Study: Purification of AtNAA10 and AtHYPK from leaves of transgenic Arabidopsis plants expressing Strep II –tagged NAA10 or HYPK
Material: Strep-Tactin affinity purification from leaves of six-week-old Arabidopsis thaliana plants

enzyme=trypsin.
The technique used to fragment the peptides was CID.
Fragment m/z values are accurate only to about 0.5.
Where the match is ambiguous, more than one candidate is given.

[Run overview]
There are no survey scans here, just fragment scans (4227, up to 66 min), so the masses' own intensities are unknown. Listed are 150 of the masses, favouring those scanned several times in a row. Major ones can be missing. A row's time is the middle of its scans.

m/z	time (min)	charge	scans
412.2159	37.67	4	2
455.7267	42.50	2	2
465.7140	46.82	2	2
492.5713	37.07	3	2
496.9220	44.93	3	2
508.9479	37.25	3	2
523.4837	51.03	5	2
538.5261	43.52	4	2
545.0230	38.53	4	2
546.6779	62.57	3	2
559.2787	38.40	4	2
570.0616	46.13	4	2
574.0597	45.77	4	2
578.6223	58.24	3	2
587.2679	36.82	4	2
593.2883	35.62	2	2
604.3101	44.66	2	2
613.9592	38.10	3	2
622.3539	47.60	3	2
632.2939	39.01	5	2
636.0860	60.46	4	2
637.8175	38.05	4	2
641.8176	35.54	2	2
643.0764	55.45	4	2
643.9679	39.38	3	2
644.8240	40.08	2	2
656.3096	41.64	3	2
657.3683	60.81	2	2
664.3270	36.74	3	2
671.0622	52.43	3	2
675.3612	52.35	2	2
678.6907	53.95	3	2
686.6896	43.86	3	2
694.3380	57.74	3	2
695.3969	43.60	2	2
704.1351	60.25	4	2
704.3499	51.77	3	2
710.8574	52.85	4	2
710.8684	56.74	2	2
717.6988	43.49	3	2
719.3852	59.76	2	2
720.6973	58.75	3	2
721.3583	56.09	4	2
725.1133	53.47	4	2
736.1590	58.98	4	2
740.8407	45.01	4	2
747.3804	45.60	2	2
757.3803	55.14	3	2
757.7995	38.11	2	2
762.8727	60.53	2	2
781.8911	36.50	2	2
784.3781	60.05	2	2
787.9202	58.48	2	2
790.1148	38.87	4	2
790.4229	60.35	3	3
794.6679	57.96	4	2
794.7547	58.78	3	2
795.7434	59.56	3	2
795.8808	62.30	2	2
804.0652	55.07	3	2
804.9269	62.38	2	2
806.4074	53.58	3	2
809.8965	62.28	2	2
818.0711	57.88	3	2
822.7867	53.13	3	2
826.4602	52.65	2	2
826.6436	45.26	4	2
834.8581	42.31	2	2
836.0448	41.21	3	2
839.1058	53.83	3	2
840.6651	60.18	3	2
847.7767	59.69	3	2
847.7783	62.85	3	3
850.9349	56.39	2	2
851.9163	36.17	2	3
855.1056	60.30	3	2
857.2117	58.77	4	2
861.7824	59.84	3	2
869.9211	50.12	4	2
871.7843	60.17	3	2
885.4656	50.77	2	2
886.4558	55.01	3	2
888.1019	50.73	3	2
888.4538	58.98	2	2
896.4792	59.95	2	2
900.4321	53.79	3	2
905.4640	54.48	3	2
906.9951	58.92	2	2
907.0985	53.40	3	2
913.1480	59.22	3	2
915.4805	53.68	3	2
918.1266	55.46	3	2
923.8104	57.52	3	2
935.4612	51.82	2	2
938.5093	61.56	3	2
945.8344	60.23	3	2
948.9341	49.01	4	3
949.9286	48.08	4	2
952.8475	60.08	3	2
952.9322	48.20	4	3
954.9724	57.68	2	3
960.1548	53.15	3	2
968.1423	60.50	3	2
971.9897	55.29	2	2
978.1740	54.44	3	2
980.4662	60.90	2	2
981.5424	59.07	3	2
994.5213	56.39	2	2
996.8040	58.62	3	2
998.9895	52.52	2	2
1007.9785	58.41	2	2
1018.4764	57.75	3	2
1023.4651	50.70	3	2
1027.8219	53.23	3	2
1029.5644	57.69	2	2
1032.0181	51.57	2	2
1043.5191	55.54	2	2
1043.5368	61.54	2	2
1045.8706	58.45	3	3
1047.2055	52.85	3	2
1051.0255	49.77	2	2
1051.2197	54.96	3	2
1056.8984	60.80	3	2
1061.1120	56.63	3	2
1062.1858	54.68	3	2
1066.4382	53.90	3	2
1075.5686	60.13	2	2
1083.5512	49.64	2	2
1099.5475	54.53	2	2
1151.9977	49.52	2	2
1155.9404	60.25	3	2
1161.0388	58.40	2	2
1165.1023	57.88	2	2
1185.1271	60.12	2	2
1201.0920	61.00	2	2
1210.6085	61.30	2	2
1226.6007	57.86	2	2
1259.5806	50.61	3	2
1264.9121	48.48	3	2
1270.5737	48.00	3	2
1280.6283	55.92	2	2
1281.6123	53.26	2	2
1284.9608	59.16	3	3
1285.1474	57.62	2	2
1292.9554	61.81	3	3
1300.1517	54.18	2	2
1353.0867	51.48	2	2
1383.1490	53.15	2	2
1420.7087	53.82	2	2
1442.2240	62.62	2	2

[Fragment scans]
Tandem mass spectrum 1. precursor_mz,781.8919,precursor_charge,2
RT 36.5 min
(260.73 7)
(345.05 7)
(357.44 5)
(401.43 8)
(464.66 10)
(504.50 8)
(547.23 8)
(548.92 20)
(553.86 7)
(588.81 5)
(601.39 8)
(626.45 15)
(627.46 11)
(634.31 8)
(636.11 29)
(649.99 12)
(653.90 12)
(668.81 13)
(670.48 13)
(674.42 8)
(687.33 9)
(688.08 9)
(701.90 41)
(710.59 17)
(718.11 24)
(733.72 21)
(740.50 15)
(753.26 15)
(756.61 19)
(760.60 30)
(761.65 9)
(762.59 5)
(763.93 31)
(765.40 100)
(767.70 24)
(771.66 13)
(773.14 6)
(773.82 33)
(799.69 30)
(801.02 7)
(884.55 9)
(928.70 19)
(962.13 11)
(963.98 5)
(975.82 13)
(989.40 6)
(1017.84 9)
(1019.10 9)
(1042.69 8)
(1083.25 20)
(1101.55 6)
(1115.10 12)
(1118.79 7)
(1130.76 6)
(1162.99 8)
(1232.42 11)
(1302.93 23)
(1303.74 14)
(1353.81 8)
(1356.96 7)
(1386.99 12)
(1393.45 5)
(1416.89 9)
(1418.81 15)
Labelled peaks: 1302.93: b13, 1303.74: b13 isotope, 771.66: y7, 464.66: y8²⁺, 1416.89: b14, 1017.84: b10, 688.08: y13²⁺, 674.42: y6, 1042.69: y9, 1356.96: y13-H2O, 1118.79: b11, 773.14: parent-H2O²⁺, 1101.55: b11-NH3
Peptide candidates:
- TSSSSADRPQTLANK (very strong)
Protein: Is a member of the PF|00364 Biotin-requiring enzymes family (BLP1, Q8VZ68)

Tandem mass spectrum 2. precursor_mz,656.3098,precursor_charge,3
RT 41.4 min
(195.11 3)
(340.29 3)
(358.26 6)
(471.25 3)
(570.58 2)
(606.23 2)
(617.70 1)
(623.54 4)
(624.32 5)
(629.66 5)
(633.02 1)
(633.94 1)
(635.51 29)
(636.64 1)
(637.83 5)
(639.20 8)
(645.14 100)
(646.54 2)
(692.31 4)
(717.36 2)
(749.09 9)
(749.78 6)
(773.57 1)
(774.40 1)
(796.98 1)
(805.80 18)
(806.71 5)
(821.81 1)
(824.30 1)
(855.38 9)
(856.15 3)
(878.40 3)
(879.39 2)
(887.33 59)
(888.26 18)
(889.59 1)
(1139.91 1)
Labelled peaks: 887.33: y15²⁺, 805.80: y14²⁺, 749.09: y13²⁺, 639.20: b6-NH3, 358.26: b3, 692.31: y5, 471.25: b4, 195.11: b2, 340.29: b3-H2O, 570.58: y9²⁺
Peptide candidates:
- GHYLNATAGTC(+57.02)EEM(+15.99)IKR (weak)
- GHYLNATAGTC(+57.02)EEM(+15.99)LKR (weak)
Protein: Ribulose bisphosphate carboxylase large chain (rbcL, O03042) (or a close relative)

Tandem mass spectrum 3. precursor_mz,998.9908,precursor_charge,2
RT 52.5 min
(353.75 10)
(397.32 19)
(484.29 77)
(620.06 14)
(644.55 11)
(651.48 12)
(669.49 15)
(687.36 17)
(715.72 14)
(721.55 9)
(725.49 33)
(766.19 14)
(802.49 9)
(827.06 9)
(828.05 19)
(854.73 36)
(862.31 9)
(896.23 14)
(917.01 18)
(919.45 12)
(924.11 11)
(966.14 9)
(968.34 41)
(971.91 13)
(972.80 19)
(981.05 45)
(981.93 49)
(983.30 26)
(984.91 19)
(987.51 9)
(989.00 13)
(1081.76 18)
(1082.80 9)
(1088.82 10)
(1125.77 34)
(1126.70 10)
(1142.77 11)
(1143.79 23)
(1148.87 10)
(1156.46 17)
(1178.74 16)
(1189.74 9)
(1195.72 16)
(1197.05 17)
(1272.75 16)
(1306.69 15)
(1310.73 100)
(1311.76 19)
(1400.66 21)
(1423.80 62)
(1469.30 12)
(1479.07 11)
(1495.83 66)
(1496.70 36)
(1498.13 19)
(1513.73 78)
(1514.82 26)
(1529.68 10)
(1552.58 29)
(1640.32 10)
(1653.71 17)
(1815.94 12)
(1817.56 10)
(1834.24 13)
Labelled peaks: 1310.73: y11, 1513.73: b13, 484.29: y4, 1495.83: b13-H2O, 1423.80: y12, 1496.70: b13-H2O isotope, 854.73: y7, 1125.77: b10-H2O, 725.49: y6, 1514.82: b13 isotope, 1143.79: b10, 1400.66: b12, 397.32: y3, 1311.76: y11 isotope, 1081.76: y9, 687.36: b6, 1653.71: y14, 1272.75: b11, 1178.74: y10-NH3, 1195.72: y10, 669.49: b6-H2O, 1126.70: b10-H2O isotope, 1082.80: y9 isotope, 802.49: b7
Peptide candidates:
- ELTTEIDNNIEQISSYK (very strong)
Protein: Keratin, type I cytoskeletal 10 (KRT10, P13645, Homo sapiens) (or a close relative), a common contaminant

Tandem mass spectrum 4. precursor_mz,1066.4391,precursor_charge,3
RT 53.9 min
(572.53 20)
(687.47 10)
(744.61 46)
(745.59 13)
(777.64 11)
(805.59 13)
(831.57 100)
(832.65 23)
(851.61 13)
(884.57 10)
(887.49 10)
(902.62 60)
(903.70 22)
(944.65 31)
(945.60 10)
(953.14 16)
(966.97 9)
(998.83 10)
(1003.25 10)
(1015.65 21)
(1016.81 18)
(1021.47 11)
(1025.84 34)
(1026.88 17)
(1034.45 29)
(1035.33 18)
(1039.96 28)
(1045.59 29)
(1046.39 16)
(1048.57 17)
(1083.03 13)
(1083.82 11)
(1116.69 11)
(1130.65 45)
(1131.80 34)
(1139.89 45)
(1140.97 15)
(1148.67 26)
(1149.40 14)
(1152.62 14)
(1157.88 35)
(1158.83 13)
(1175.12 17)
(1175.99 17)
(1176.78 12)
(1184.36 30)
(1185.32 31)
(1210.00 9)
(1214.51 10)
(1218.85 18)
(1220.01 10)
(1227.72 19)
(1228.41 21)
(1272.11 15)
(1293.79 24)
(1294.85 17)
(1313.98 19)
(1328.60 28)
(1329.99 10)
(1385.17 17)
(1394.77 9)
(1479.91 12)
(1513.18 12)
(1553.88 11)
Labelled peaks: 831.57: y7, 902.62: y8, 744.61: y6, 1130.65: y10, 1139.89: b18-H2O²⁺, 1157.88: y18²⁺, 1131.80: y10 isotope, 1025.84: b16-H2O²⁺, 1184.36: b19²⁺, 1148.67: b18²⁺ or y18-H2O²⁺, 1293.79: y11, 832.65: y7 isotope, 903.70: y8 isotope, 1015.65: y9, 572.53: y4, 1227.72: b20²⁺, 1313.98: b22²⁺, 1218.85: b20-H2O²⁺, 1294.85: y11 isotope, 1175.12: b19-H2O²⁺, 953.14: b15²⁺, 745.59: y6 isotope, 1479.91: y12, 777.64: b13-H2O²⁺, 687.47: y5, 884.57: b8, 1394.77: b12-NH3
Peptide candidates:
- EGDQLNNLHDM(+15.99)QC(+57.02)M(+15.99)WYDLASGDSYFR (strong)
Protein: N-terminal acetyltransferase A complex auxiliary subunit NAA15 (NAA15, Q8VZM1)

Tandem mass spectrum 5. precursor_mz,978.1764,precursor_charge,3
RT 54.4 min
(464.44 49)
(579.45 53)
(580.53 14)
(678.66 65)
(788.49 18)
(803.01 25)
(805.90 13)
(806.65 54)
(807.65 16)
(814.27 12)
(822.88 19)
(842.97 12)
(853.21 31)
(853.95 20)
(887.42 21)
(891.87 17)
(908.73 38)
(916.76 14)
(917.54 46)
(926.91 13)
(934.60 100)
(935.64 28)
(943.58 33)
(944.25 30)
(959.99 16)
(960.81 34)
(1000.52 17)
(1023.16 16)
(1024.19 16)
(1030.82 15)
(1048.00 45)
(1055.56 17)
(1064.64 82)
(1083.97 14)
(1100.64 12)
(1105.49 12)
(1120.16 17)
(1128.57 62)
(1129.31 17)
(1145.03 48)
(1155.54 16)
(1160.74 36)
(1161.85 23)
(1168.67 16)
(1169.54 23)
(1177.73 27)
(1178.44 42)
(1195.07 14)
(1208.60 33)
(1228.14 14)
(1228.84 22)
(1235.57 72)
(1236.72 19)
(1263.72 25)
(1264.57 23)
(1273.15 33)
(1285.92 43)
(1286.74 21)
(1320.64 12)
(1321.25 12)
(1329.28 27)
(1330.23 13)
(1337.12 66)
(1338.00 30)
Labelled peaks: 934.60: y8, 1235.57: b20²⁺, 1337.12: y22²⁺, 678.66: y6, 1128.57: b18²⁺, 806.65: y7, 579.45: y5, 464.44: y4, 1048.00: y9, 1285.92: b21²⁺, 1160.74: y10, 943.58: b15²⁺, 1208.60: y20²⁺, 853.21: y14²⁺, 935.64: y8 isotope, 1329.28: b22²⁺, 1177.73: b19²⁺, 1161.85: y10 isotope, 1228.84: b10, 887.42: b14²⁺, 822.88: b13²⁺, 788.49: y7-H2O, 891.87: y22³⁺, 1000.52: b16²⁺, 1023.16: y17²⁺, 807.65: y7 isotope, 580.53: y5 isotope, 1100.64: b9
Peptide candidates:
- FLEQQNQVLQTKWELLQQVDTSTR (very strong)
Protein: Keratin, type II cytoskeletal 1 (KRT1, P04264, Homo sapiens) (or a close relative), a common contaminant

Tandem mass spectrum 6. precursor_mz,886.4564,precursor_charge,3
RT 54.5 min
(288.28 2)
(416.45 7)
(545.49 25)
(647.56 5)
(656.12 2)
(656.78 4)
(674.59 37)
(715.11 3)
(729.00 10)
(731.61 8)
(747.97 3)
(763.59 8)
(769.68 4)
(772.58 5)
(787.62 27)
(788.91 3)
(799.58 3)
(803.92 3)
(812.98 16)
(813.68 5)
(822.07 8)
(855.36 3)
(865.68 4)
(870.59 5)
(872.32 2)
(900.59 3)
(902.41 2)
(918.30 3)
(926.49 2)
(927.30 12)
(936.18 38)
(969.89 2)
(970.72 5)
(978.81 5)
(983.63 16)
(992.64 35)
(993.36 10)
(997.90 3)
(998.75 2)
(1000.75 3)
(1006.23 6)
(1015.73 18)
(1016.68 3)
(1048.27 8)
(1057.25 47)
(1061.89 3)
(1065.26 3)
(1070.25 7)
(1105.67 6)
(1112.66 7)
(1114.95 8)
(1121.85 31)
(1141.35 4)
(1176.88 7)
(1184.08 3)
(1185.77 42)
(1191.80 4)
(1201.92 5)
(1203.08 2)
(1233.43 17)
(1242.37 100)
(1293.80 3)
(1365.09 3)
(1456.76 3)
Labelled peaks: 1242.37: b21²⁺, 1057.25: b18²⁺, 1185.77: b20²⁺, 936.18: b16²⁺, 674.59: y5, 992.64: b17²⁺, 1121.85: b19²⁺, 787.62: y6, 545.49: y4, 1015.73: y8, 1233.43: b21-H2O²⁺, 812.98: y13²⁺ or b14-H2O²⁺, 983.63: b17-H2O²⁺, 927.30: b16-H2O²⁺, 729.00: b12²⁺, 1048.27: b18-H2O²⁺, 1114.95: y9, 822.07: b14²⁺, 416.45: y3, 772.58: b13²⁺, 1201.92: y10, 647.56: b11²⁺, 870.59: b15-H2O²⁺, 769.68: y6-H2O, 1293.80: b11, 1456.76: b12, 900.59: y7, 288.28: y2, 1203.08: y10 isotope
Peptide candidates:
- IQVEHPVTEM(+15.99)IYSVDLIEEQIR (very strong)
Protein: Biotin carboxylase, chloroplastic (CAC2, O04983)

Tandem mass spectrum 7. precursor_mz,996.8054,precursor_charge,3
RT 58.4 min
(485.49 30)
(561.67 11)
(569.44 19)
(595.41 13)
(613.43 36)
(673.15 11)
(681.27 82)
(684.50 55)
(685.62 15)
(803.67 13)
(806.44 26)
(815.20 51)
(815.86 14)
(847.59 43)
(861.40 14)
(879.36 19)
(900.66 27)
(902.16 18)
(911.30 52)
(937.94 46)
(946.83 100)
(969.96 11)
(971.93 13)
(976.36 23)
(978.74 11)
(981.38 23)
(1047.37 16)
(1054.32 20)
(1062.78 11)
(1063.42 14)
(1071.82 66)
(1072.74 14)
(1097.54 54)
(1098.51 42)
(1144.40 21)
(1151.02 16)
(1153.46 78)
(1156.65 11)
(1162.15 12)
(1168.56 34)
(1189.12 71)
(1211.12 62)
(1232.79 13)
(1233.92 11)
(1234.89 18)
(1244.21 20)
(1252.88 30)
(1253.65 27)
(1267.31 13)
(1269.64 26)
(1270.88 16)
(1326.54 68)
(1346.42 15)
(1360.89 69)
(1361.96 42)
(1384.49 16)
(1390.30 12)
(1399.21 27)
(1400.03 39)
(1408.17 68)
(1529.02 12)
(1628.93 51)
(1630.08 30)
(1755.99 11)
Labelled peaks: 946.83: b17²⁺, 681.27: b12²⁺, 1153.46: b20²⁺, 1360.89: b12, 1326.54: b23²⁺, 1071.82: b19²⁺, 684.50: y5, 1097.54: y8, 911.30: b16²⁺, 1628.93: y13, 815.20: y13²⁺, 847.59: y6, 1361.96: b12 isotope, 1098.51: y8 isotope, 613.43: y4, 1168.56: y9, 1252.88: b22²⁺, 485.49: y3, 1630.08: y13 isotope, 900.66: b8, 1269.64: y10, 1144.40: b20-H2O²⁺, 879.36: y14²⁺, 569.44: b5, 902.16: b16-H2O²⁺, 685.62: y5 isotope, 1267.31: y21²⁺, 1232.79: b11, 595.41: y4-H2O, 971.93: y16²⁺, 1162.15: y19²⁺, 1062.78: b19-H2O²⁺, 1233.92: b11 isotope
Peptide candidates:
- DALRLPSFM(+15.99)GQQPFDTASYYAQFYR (very strong)
Protein: Flocculation protein (DUF1296) (At3g07660, Q0WUY5)

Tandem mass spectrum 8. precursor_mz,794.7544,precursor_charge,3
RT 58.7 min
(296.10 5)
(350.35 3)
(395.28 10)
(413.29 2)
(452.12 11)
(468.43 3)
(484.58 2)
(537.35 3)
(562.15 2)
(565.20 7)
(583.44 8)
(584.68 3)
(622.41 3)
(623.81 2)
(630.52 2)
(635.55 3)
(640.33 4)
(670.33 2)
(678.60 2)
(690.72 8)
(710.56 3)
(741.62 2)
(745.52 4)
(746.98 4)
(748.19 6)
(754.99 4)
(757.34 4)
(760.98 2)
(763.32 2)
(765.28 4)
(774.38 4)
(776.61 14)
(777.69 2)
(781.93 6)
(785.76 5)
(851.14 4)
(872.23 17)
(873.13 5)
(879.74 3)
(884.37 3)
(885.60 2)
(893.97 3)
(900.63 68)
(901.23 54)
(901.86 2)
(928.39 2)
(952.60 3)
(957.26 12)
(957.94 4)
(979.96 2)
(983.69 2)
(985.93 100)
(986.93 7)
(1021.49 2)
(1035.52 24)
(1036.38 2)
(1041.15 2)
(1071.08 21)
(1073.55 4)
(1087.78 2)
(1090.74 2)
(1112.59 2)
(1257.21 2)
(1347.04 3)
Labelled peaks: 985.93: y18²⁺, 900.63: y16²⁺, 1035.52: y19²⁺, 872.23: y15²⁺, 957.26: y17²⁺, 452.12: b5-H2O, 395.28: b4-H2O, 583.44: b6, 296.10: b3-H2O, 746.98: y13²⁺, 957.94: b18²⁺, 640.33: b7, 622.41: b7-H2O, 710.56: y6, 468.43: y4, 952.60: y8, 413.29: b4
Peptide candidates:
- ELAVGLGYSPLDSKELLESFSK (very strong)
Protein: Probable inactive shikimate kinase like 2, chloroplastic (SKL2, O82290)

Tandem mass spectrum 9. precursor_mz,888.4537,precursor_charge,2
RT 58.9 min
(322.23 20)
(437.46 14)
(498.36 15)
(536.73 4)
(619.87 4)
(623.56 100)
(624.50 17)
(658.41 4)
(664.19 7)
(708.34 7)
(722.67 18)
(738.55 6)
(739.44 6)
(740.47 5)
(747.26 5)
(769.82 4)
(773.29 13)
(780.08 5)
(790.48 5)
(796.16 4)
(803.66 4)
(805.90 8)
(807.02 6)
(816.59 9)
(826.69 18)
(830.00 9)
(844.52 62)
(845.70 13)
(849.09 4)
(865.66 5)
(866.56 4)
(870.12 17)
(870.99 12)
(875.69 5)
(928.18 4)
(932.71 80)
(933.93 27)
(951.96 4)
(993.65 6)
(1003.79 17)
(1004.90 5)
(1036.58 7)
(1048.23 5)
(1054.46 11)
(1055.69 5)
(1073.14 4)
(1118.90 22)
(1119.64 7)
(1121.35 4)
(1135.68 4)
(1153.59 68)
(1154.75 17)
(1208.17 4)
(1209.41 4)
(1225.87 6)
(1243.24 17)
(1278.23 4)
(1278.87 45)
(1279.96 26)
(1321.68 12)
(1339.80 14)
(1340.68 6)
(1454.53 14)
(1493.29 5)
Labelled peaks: 623.56: y5, 932.71: y8, 1153.59: b11, 844.52: b8, 1278.87: y11, 1279.96: y11 isotope, 1118.90: y10, 322.23: y2, 722.67: y6, 826.69: b8-H2O, 1003.79: y9, 1154.75: b11 isotope, 624.50: y5 isotope, 498.36: b5, 437.46: y3, 1339.80: b13, 845.70: b8 isotope, 773.29: b7, 1321.68: b13-H2O, 1054.46: b10, 816.59: a8, 1036.58: b10-H2O, 1340.68: b13 isotope, 1004.90: y9 isotope, 747.26: y13²⁺, 803.66: y14²⁺, 658.41: b6, 1135.68: b11-H2O
Peptide candidates:
- GILDVC(+57.02)DAPLVSVDFR (very strong)
Protein: Glyceraldehyde-3-phosphate dehydrogenase GAPB, chloroplastic (GAPB, P25857)

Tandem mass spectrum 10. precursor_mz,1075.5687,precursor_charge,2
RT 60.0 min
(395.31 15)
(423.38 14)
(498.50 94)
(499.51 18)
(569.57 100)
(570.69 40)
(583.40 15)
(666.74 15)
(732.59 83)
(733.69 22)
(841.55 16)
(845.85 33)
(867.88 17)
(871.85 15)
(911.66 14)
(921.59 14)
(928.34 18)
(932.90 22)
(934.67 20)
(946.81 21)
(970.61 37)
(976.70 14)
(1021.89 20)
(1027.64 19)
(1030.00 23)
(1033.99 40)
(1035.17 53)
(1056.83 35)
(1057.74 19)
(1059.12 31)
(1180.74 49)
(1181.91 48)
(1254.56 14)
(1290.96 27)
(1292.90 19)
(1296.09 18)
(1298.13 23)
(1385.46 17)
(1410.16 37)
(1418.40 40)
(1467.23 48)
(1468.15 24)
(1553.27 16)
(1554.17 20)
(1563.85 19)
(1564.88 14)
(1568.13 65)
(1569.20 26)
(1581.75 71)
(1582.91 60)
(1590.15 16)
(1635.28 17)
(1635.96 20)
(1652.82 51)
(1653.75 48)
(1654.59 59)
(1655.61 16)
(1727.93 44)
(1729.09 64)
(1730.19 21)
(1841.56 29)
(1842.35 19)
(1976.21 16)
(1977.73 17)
Labelled peaks: 569.57: y5, 498.50: y4, 732.59: y6, 1581.75: b14, 1568.13: y14, 1582.91: b14 isotope, 1652.82: b15, 1180.74: y10, 1653.75: b15 isotope, 1467.23: y13, 1727.93: y15, 1033.99: y9, 570.69: y5 isotope, 1410.16: y12, 970.61: b9, 845.85: y7, 1569.20: y14 isotope, 1468.15: y13 isotope, 733.69: y6 isotope, 946.81: y8, 1635.96: b15-NH3, 1563.85: b14-H2O, 1296.09: y11, 499.51: y4 isotope, 1976.21: b18, 583.40: b5, 395.31: a4, 423.38: b4
Peptide candidates:
- VPIIC(+57.02)TGNDFSTLYAPLIR (very strong)
Protein: Ribulose bisphosphate carboxylase/oxygenase activase, chloroplastic (RCA, P10896)

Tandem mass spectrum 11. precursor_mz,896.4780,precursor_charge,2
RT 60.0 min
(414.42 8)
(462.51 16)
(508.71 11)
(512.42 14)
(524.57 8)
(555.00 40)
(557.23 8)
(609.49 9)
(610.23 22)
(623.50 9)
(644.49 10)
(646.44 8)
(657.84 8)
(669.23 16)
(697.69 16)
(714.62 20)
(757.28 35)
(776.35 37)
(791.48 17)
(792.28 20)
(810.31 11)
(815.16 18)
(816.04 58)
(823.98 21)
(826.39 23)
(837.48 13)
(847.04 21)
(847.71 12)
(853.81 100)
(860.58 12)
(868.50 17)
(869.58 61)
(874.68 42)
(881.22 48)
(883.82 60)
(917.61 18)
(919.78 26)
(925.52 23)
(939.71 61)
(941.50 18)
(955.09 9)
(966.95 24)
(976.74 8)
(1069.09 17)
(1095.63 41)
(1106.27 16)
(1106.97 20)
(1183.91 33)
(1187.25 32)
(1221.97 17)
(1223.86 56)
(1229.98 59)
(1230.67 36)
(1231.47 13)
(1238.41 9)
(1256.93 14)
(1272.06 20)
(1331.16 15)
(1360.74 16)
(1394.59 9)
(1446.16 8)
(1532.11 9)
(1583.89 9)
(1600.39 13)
Labelled peaks: 853.81: y7, 939.71: b9, 1223.86: y10, 1095.63: y9, 1183.91: b11, 966.95: y8, 697.69: b7, 462.51: y4, 609.49: y5
Peptide candidates:
- LGVAEVQELPFFDTVK (strong)
Protein: Glycine dehydrogenase (decarboxylating) 1, mitochondrial (GLDP1, Q94B78)

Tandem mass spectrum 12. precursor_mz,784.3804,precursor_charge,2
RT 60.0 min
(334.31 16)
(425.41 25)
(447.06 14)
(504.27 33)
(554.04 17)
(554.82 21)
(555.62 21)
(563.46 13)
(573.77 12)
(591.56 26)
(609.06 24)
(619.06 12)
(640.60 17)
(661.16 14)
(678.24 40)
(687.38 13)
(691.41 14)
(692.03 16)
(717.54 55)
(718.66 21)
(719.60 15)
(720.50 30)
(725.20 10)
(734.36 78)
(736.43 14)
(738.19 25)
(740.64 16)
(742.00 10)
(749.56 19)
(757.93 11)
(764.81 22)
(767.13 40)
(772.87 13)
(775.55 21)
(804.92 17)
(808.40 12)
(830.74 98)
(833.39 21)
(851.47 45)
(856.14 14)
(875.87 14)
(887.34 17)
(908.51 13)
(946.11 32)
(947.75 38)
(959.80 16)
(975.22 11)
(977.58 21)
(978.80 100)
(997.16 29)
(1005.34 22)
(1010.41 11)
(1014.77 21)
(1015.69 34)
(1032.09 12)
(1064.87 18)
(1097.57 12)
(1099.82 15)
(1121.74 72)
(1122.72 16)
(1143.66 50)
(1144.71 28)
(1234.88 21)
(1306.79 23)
Labelled peaks: 830.74: y6, 1121.74: y9, 717.54: y5, 1143.66: b10, 851.47: b8, 504.27: b5, 720.50: b7-H2O, 1144.71: b10 isotope, 591.56: b6, 425.41: y3, 1306.79: b11, 718.66: y5 isotope, 977.58: y7, 1014.77: b9, 1234.88: y10, 775.55: parent-H2O²⁺, 1064.87: y8, 334.31: b3, 1122.72: y9 isotope
Peptide candidates:
- DAFLGSFLYEYSR (very strong)
Protein: Albumin (ALB, P02769, Bos taurus), a common contaminant

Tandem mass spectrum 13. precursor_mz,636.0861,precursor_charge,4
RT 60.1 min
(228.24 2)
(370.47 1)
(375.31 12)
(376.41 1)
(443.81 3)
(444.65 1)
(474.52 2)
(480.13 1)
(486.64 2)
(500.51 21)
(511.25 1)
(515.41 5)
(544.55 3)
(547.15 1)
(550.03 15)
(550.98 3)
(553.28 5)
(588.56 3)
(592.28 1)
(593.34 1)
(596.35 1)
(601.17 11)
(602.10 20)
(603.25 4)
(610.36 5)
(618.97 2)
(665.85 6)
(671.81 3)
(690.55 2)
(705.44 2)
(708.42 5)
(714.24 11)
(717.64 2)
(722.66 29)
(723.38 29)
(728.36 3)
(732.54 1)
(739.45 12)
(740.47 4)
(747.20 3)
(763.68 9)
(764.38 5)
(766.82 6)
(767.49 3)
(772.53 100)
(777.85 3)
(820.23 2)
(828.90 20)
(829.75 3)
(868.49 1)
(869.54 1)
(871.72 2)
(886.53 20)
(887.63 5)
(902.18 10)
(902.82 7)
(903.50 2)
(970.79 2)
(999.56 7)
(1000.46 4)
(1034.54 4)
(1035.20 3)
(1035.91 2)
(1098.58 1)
Labelled peaks: 722.66: y12²⁺, 500.51: b9²⁺, 828.90: y14²⁺, 602.10: y15³⁺, 886.53: b8, 550.03: b10²⁺, 739.45: b7, 375.31: y3, 601.17: y10²⁺, 902.18: y15²⁺, 999.56: b9, 610.36: b6, 887.63: b8 isotope, 1000.46: b9 isotope, 740.47: b7 isotope, 1034.54: b18²⁺, 544.55: y9²⁺, 376.41: y3 isotope
Peptide candidates:
- INPADVEFIVNELEIEKNVAER (very strong)
Protein: Nascent polypeptide-associated complex subunit alpha-like UBA domain-containing protein (At3g06610, A0A384KCV4)

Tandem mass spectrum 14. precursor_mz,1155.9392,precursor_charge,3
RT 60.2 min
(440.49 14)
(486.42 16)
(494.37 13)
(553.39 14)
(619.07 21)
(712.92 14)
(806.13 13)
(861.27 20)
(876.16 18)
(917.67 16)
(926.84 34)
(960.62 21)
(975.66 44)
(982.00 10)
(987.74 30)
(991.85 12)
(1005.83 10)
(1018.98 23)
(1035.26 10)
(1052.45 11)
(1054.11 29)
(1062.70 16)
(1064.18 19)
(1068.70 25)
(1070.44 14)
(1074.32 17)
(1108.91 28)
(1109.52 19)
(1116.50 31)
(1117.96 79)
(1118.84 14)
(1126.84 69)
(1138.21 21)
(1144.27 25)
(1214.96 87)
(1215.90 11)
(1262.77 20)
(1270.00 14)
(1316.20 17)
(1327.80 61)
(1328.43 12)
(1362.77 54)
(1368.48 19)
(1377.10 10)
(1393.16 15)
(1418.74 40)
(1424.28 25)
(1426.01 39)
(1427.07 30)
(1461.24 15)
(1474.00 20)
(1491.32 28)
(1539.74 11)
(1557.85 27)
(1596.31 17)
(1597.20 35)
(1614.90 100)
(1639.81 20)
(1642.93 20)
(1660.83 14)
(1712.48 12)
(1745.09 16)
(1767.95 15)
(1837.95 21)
Labelled peaks: 1614.90: y16, 1214.96: y12, 1117.96: y11, 1126.84: b21²⁺, 1327.80: y13, 1426.01: b27²⁺, 926.84: b17²⁺, 1557.85: y15, 861.27: b16-H2O²⁺, 1474.00: b14, 917.67: y9, 486.42: b5, 1461.24: b28²⁺, 1070.44: b20²⁺, 1118.84: y11 isotope, 1660.83: b32²⁺, 1270.00: y24²⁺, 806.13: b15²⁺, 1215.90: y12 isotope, 1005.83: b19²⁺
Peptide candidates:
- EGDAIKEGQVIGYLHQLGTELPVTSDVAGEVLK (very strong)
Protein: AT3g56130/F18O21_90 (BLP3, Q93W03)

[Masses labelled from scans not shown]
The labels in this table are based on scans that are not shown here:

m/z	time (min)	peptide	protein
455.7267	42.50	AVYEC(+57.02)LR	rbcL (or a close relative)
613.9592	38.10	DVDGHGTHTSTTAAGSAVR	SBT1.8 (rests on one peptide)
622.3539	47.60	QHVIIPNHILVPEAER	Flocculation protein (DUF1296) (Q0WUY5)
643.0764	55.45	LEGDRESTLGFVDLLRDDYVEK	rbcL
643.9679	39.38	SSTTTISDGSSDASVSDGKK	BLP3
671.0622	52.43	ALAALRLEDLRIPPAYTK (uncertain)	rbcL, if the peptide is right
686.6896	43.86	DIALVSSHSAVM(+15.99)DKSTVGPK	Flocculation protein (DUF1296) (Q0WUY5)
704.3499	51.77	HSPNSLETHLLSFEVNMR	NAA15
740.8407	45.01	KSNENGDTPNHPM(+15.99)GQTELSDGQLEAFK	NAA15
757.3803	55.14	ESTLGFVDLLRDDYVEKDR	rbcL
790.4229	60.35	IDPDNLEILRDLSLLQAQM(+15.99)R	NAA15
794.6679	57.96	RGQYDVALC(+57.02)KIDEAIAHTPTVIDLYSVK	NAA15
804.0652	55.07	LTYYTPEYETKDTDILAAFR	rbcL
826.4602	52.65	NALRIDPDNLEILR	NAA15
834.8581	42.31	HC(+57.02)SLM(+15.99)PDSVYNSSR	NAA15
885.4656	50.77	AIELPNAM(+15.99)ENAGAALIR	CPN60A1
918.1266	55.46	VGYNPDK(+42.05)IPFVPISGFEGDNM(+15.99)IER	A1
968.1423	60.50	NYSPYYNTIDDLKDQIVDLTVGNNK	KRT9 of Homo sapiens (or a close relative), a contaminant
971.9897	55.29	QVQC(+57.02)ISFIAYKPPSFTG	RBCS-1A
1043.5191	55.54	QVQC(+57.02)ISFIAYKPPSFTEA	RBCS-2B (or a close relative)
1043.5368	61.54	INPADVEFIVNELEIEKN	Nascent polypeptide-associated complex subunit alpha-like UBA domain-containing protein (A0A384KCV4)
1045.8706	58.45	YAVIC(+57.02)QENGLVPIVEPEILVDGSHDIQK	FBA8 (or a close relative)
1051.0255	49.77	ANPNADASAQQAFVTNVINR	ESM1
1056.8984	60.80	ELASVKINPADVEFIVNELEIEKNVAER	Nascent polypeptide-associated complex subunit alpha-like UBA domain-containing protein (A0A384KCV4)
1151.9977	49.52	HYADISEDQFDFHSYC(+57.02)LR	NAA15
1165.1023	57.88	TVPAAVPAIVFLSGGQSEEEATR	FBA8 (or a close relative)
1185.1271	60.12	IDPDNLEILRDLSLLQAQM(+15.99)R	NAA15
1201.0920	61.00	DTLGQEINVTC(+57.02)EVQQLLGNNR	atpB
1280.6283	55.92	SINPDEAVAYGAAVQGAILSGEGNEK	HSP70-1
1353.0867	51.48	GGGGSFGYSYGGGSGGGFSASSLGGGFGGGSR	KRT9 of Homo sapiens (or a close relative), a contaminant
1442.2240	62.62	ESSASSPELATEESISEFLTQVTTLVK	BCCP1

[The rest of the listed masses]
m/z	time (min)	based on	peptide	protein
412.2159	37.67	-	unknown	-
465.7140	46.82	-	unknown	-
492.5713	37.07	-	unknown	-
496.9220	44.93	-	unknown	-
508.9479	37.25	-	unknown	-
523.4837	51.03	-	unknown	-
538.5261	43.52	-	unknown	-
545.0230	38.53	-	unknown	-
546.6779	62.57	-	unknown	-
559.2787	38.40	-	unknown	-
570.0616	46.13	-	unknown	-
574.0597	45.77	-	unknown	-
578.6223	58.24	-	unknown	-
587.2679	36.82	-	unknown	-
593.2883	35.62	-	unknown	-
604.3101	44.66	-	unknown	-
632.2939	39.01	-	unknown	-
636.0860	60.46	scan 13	INPADVEFIVNELEIEKNVAER	Nascent polypeptide-associated complex subunit alpha-like UBA domain-containing protein (A0A384KCV4)
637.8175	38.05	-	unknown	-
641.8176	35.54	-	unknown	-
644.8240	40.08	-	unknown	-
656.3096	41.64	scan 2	GHYLNATAGTC(+57.02)EEM(+15.99)IKR (I or L uncertain)	rbcL (or a close relative)
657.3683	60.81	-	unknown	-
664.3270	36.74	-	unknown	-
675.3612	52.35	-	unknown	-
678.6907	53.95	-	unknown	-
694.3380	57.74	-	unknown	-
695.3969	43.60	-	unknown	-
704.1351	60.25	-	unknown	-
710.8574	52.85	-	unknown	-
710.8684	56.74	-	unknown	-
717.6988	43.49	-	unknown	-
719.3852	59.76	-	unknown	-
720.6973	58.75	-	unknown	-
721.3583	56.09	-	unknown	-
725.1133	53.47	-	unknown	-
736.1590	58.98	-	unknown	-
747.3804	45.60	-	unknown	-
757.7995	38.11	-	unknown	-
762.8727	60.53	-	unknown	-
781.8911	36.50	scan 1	TSSSSADRPQTLANK	BLP1
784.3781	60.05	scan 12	DAFLGSFLYEYSR	ALB of Bos taurus, a contaminant
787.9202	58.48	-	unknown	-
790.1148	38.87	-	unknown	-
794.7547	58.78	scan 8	ELAVGLGYSPLDSKELLESFSK	SKL2
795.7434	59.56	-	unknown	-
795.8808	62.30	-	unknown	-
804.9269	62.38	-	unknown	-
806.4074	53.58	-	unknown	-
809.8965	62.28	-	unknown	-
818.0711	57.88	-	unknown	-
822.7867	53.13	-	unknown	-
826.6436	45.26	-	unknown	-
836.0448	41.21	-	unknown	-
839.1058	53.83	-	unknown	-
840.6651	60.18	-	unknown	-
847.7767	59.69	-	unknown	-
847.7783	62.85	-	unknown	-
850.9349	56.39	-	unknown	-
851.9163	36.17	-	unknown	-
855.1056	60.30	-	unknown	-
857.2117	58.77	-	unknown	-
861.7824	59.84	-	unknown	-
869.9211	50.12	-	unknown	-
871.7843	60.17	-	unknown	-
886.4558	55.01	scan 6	IQVEHPVTEM(+15.99)IYSVDLIEEQIR	CAC2
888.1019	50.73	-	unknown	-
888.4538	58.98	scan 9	GILDVC(+57.02)DAPLVSVDFR	GAPB
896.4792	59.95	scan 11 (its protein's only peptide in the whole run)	LGVAEVQELPFFDTVK	GLDP1 (rests on one peptide)
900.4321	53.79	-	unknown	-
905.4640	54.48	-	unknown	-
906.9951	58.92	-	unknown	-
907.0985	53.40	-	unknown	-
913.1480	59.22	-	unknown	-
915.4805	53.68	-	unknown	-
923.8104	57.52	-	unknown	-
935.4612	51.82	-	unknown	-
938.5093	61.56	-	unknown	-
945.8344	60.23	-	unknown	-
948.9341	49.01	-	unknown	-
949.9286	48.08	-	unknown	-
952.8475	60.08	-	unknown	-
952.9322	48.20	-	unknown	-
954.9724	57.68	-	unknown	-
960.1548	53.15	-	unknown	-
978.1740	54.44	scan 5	FLEQQNQVLQTKWELLQQVDTSTR	KRT1 of Homo sapiens (or a close relative), a contaminant
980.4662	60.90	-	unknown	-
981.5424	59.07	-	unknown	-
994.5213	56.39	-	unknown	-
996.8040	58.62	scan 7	DALRLPSFM(+15.99)GQQPFDTASYYAQFYR	Flocculation protein (DUF1296) (Q0WUY5)
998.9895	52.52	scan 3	ELTTEIDNNIEQISSYK	KRT10 of Homo sapiens (or a close relative), a contaminant
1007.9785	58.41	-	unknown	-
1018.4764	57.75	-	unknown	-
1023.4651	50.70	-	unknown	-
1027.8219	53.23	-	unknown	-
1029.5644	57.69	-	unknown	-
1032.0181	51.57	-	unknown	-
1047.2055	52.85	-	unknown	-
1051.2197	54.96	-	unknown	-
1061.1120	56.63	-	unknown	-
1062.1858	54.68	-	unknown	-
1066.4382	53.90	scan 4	EGDQLNNLHDM(+15.99)QC(+57.02)M(+15.99)WYDLASGDSYFR	NAA15
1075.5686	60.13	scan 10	VPIIC(+57.02)TGNDFSTLYAPLIR	RCA
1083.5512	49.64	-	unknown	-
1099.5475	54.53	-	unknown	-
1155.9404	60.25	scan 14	EGDAIKEGQVIGYLHQLGTELPVTSDVAGEVLK	BLP3
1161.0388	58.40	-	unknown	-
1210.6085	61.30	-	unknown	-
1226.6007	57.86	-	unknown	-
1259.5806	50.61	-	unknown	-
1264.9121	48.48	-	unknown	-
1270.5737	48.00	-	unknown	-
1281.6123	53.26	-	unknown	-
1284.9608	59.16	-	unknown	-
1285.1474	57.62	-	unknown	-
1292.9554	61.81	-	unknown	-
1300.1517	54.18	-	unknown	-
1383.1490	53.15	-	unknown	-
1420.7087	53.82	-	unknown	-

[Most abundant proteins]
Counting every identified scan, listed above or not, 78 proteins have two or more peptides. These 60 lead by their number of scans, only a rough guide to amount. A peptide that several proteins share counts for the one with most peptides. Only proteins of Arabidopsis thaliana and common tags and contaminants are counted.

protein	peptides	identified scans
N-terminal acetyltransferase A complex auxiliary subunit NAA15 (NAA15, Q8VZM1)	76	131
Ribulose bisphosphate carboxylase large chain (rbcL, O03042)	44	82
Biotin carboxylase, chloroplastic (CAC2, O04983)	31	57
Keratin, type II cytoskeletal 1 (KRT1, P04264, Homo sapiens), a common contaminant	31	38
Nascent polypeptide-associated complex subunit alpha-like UBA domain-containing protein (At3g06610, A0A384KCV4)	12	38
Keratin, type I cytoskeletal 10 (KRT10, P13645, Homo sapiens), a common contaminant	24	37
ATP synthase subunit beta, chloroplastic (atpB, P19366)	20	29
Keratin, type II cytoskeletal 2 epidermal (KRT2, P35908, Homo sapiens), a common contaminant	23	28
Polyadenylate-binding protein RBP47A (RBP47A, F4I3B3)	12	28
Keratin, type I cytoskeletal 9 (KRT9, P35527, Homo sapiens), a common contaminant	19	25
Flocculation protein (DUF1296) (At3g07660, Q0WUY5)	18	23
Heat shock 70 kDa protein 1 (HSP70-1, P22953)	16	22
N-terminal acetyltransferase A complex catalytic subunit NAA10 (NAA10, Q9FKI4)	12	20
AT3g56130/F18O21_90 (BLP3, Q93W03)	11	18
ATP synthase subunit alpha, chloroplastic (atpA, P56757)	13	17
Biotin carboxyl carrier protein of acetyl-CoA carboxylase 1, chloroplastic (BCCP1, Q42533)	8	15
Elongation factor 1-alpha 1 (A1, P0DH99)	10	14
Ribulose bisphosphate carboxylase/oxygenase activase, chloroplastic (RCA, P10896)	10	13
Ribulose bisphosphate carboxylase small subunit 2B, chloroplastic (RBCS-2B, P10797) (or a close relative)	9	13
Is a member of the PF|00364 Biotin-requiring enzymes family (BLP1, Q8VZ68)	8	13
Glyceraldehyde-3-phosphate dehydrogenase GAPB, chloroplastic (GAPB, P25857)	11	11
Glyceraldehyde-3-phosphate dehydrogenase GAPA1, chloroplastic (GAPA1, P25856)	9	11
Glyceraldehyde-3-phosphate dehydrogenase GAPC2, cytosolic (GAPC2, Q9FX54) (or a close relative)	8	10
Beta carbonic anhydrase 2, chloroplastic (BCA2, P42737)	8	10
Ribulose bisphosphate carboxylase small subunit 1A, chloroplastic (RBCS-1A, P10795)	6	10
Actin-7 (ACT7, P53492)	7	9
Heat shock 70 kDa protein 6, chloroplastic (HSP70-6, Q9STW6)	7	8
Polyadenylate-binding protein RBP47B (RBP47B, Q0WW84)	6	8
Phosphoglycerate kinase 1, chloroplastic (PGK1, Q9LD57)	7	7
Fructose-bisphosphate aldolase 2, chloroplastic (FBA2, Q944G9)	6	7
Germin-like protein subfamily 3 member 1 (GLP1, P94040)	5	7
Ribulose bisphosphate carboxylase small subunit 1B, chloroplastic (RBCS-1B, P10796)	3	7
Oxygen-evolving enhancer protein 1-1, chloroplastic (PSBO1, P23321)	6	6
Methylcrotonoyl-CoA carboxylase subunit alpha, mitochondrial (MCCA, Q42523)	6	6
Chaperonin 60 subunit beta 1, chloroplastic (CPN60B1, P21240) (or a close relative)	5	6
GDSL esterase/lipase ESM1 (ESM1, Q9LJG3)	5	6
Keratin, type I cytoskeletal 14 (KRT14, P02533, Homo sapiens), a common contaminant	5	6
ATP synthase subunit beta-1, mitochondrial (At5g08670, P83483) (or a close relative)	3	6
Streptavidin (P22629, Streptomyces avidinii), a common contaminant	3	6
Elongation factor Tu, chloroplastic (TUFA, P17745)	5	5
PB1 domain-containing protein (AN1_LOCUS7164, A0A654EQW2)	5	5
Catalase-2 (CAT2, P25819)	4	4
Chaperone protein dnaJ A6, chloroplastic (DJA6, Q9SJZ7)	4	4
Oxygen-evolving enhancer protein 2-1, chloroplastic (PSBP1, Q42029)	4	4
5-methyltetrahydropteroyltriglutamate--homocysteine methyltransferase 1 (MS1, O50008) (or a close relative)	3	4
Chaperonin 60 subunit alpha 1, chloroplastic (CPN60A1, P21238)	3	4
Beta carbonic anhydrase 1, chloroplastic (BCA1, P27140)	3	4
Albumin (ALB, P02769, Bos taurus), a common contaminant	3	4
MD-2-related lipid recognition domain-containing protein / ML domain-containing protein (At3g11780, F4J7G5)	3	4
Biotin carboxyl carrier protein of acetyl-CoA carboxylase 2, chloroplastic (BCCP2, Q9LLC1)	2	4
Probable inactive shikimate kinase like 2, chloroplastic (SKL2, O82290)	3	3
Transketolase-1, chloroplastic (TKL-1, Q8RWV0)	3	3
ATP synthase subunit alpha, mitochondrial (ATPA, P92549)	3	3
Heat shock 70 kDa protein 3 (HSP70-3, O65719)	3	3
Nitrilase 1 (NIT1, P32961)	3	3
SUPPRESSOR-OF-WHITE-APRICOT/SURP RNA-binding domain containing protein 1 (SWAP1, O49570)	3	3
Serine hydroxymethyltransferase 1, mitochondrial (SHM1, Q9SZJ5)	3	3
Probable elongation factor 1-gamma 2 (At1g57720, Q9FVT2)	3	3
Adenosylhomocysteinase 1 (SAHH1, O23255)	3	3
Fructose-bisphosphate aldolase 1, chloroplastic (FBA1, Q9SJU4)	2	3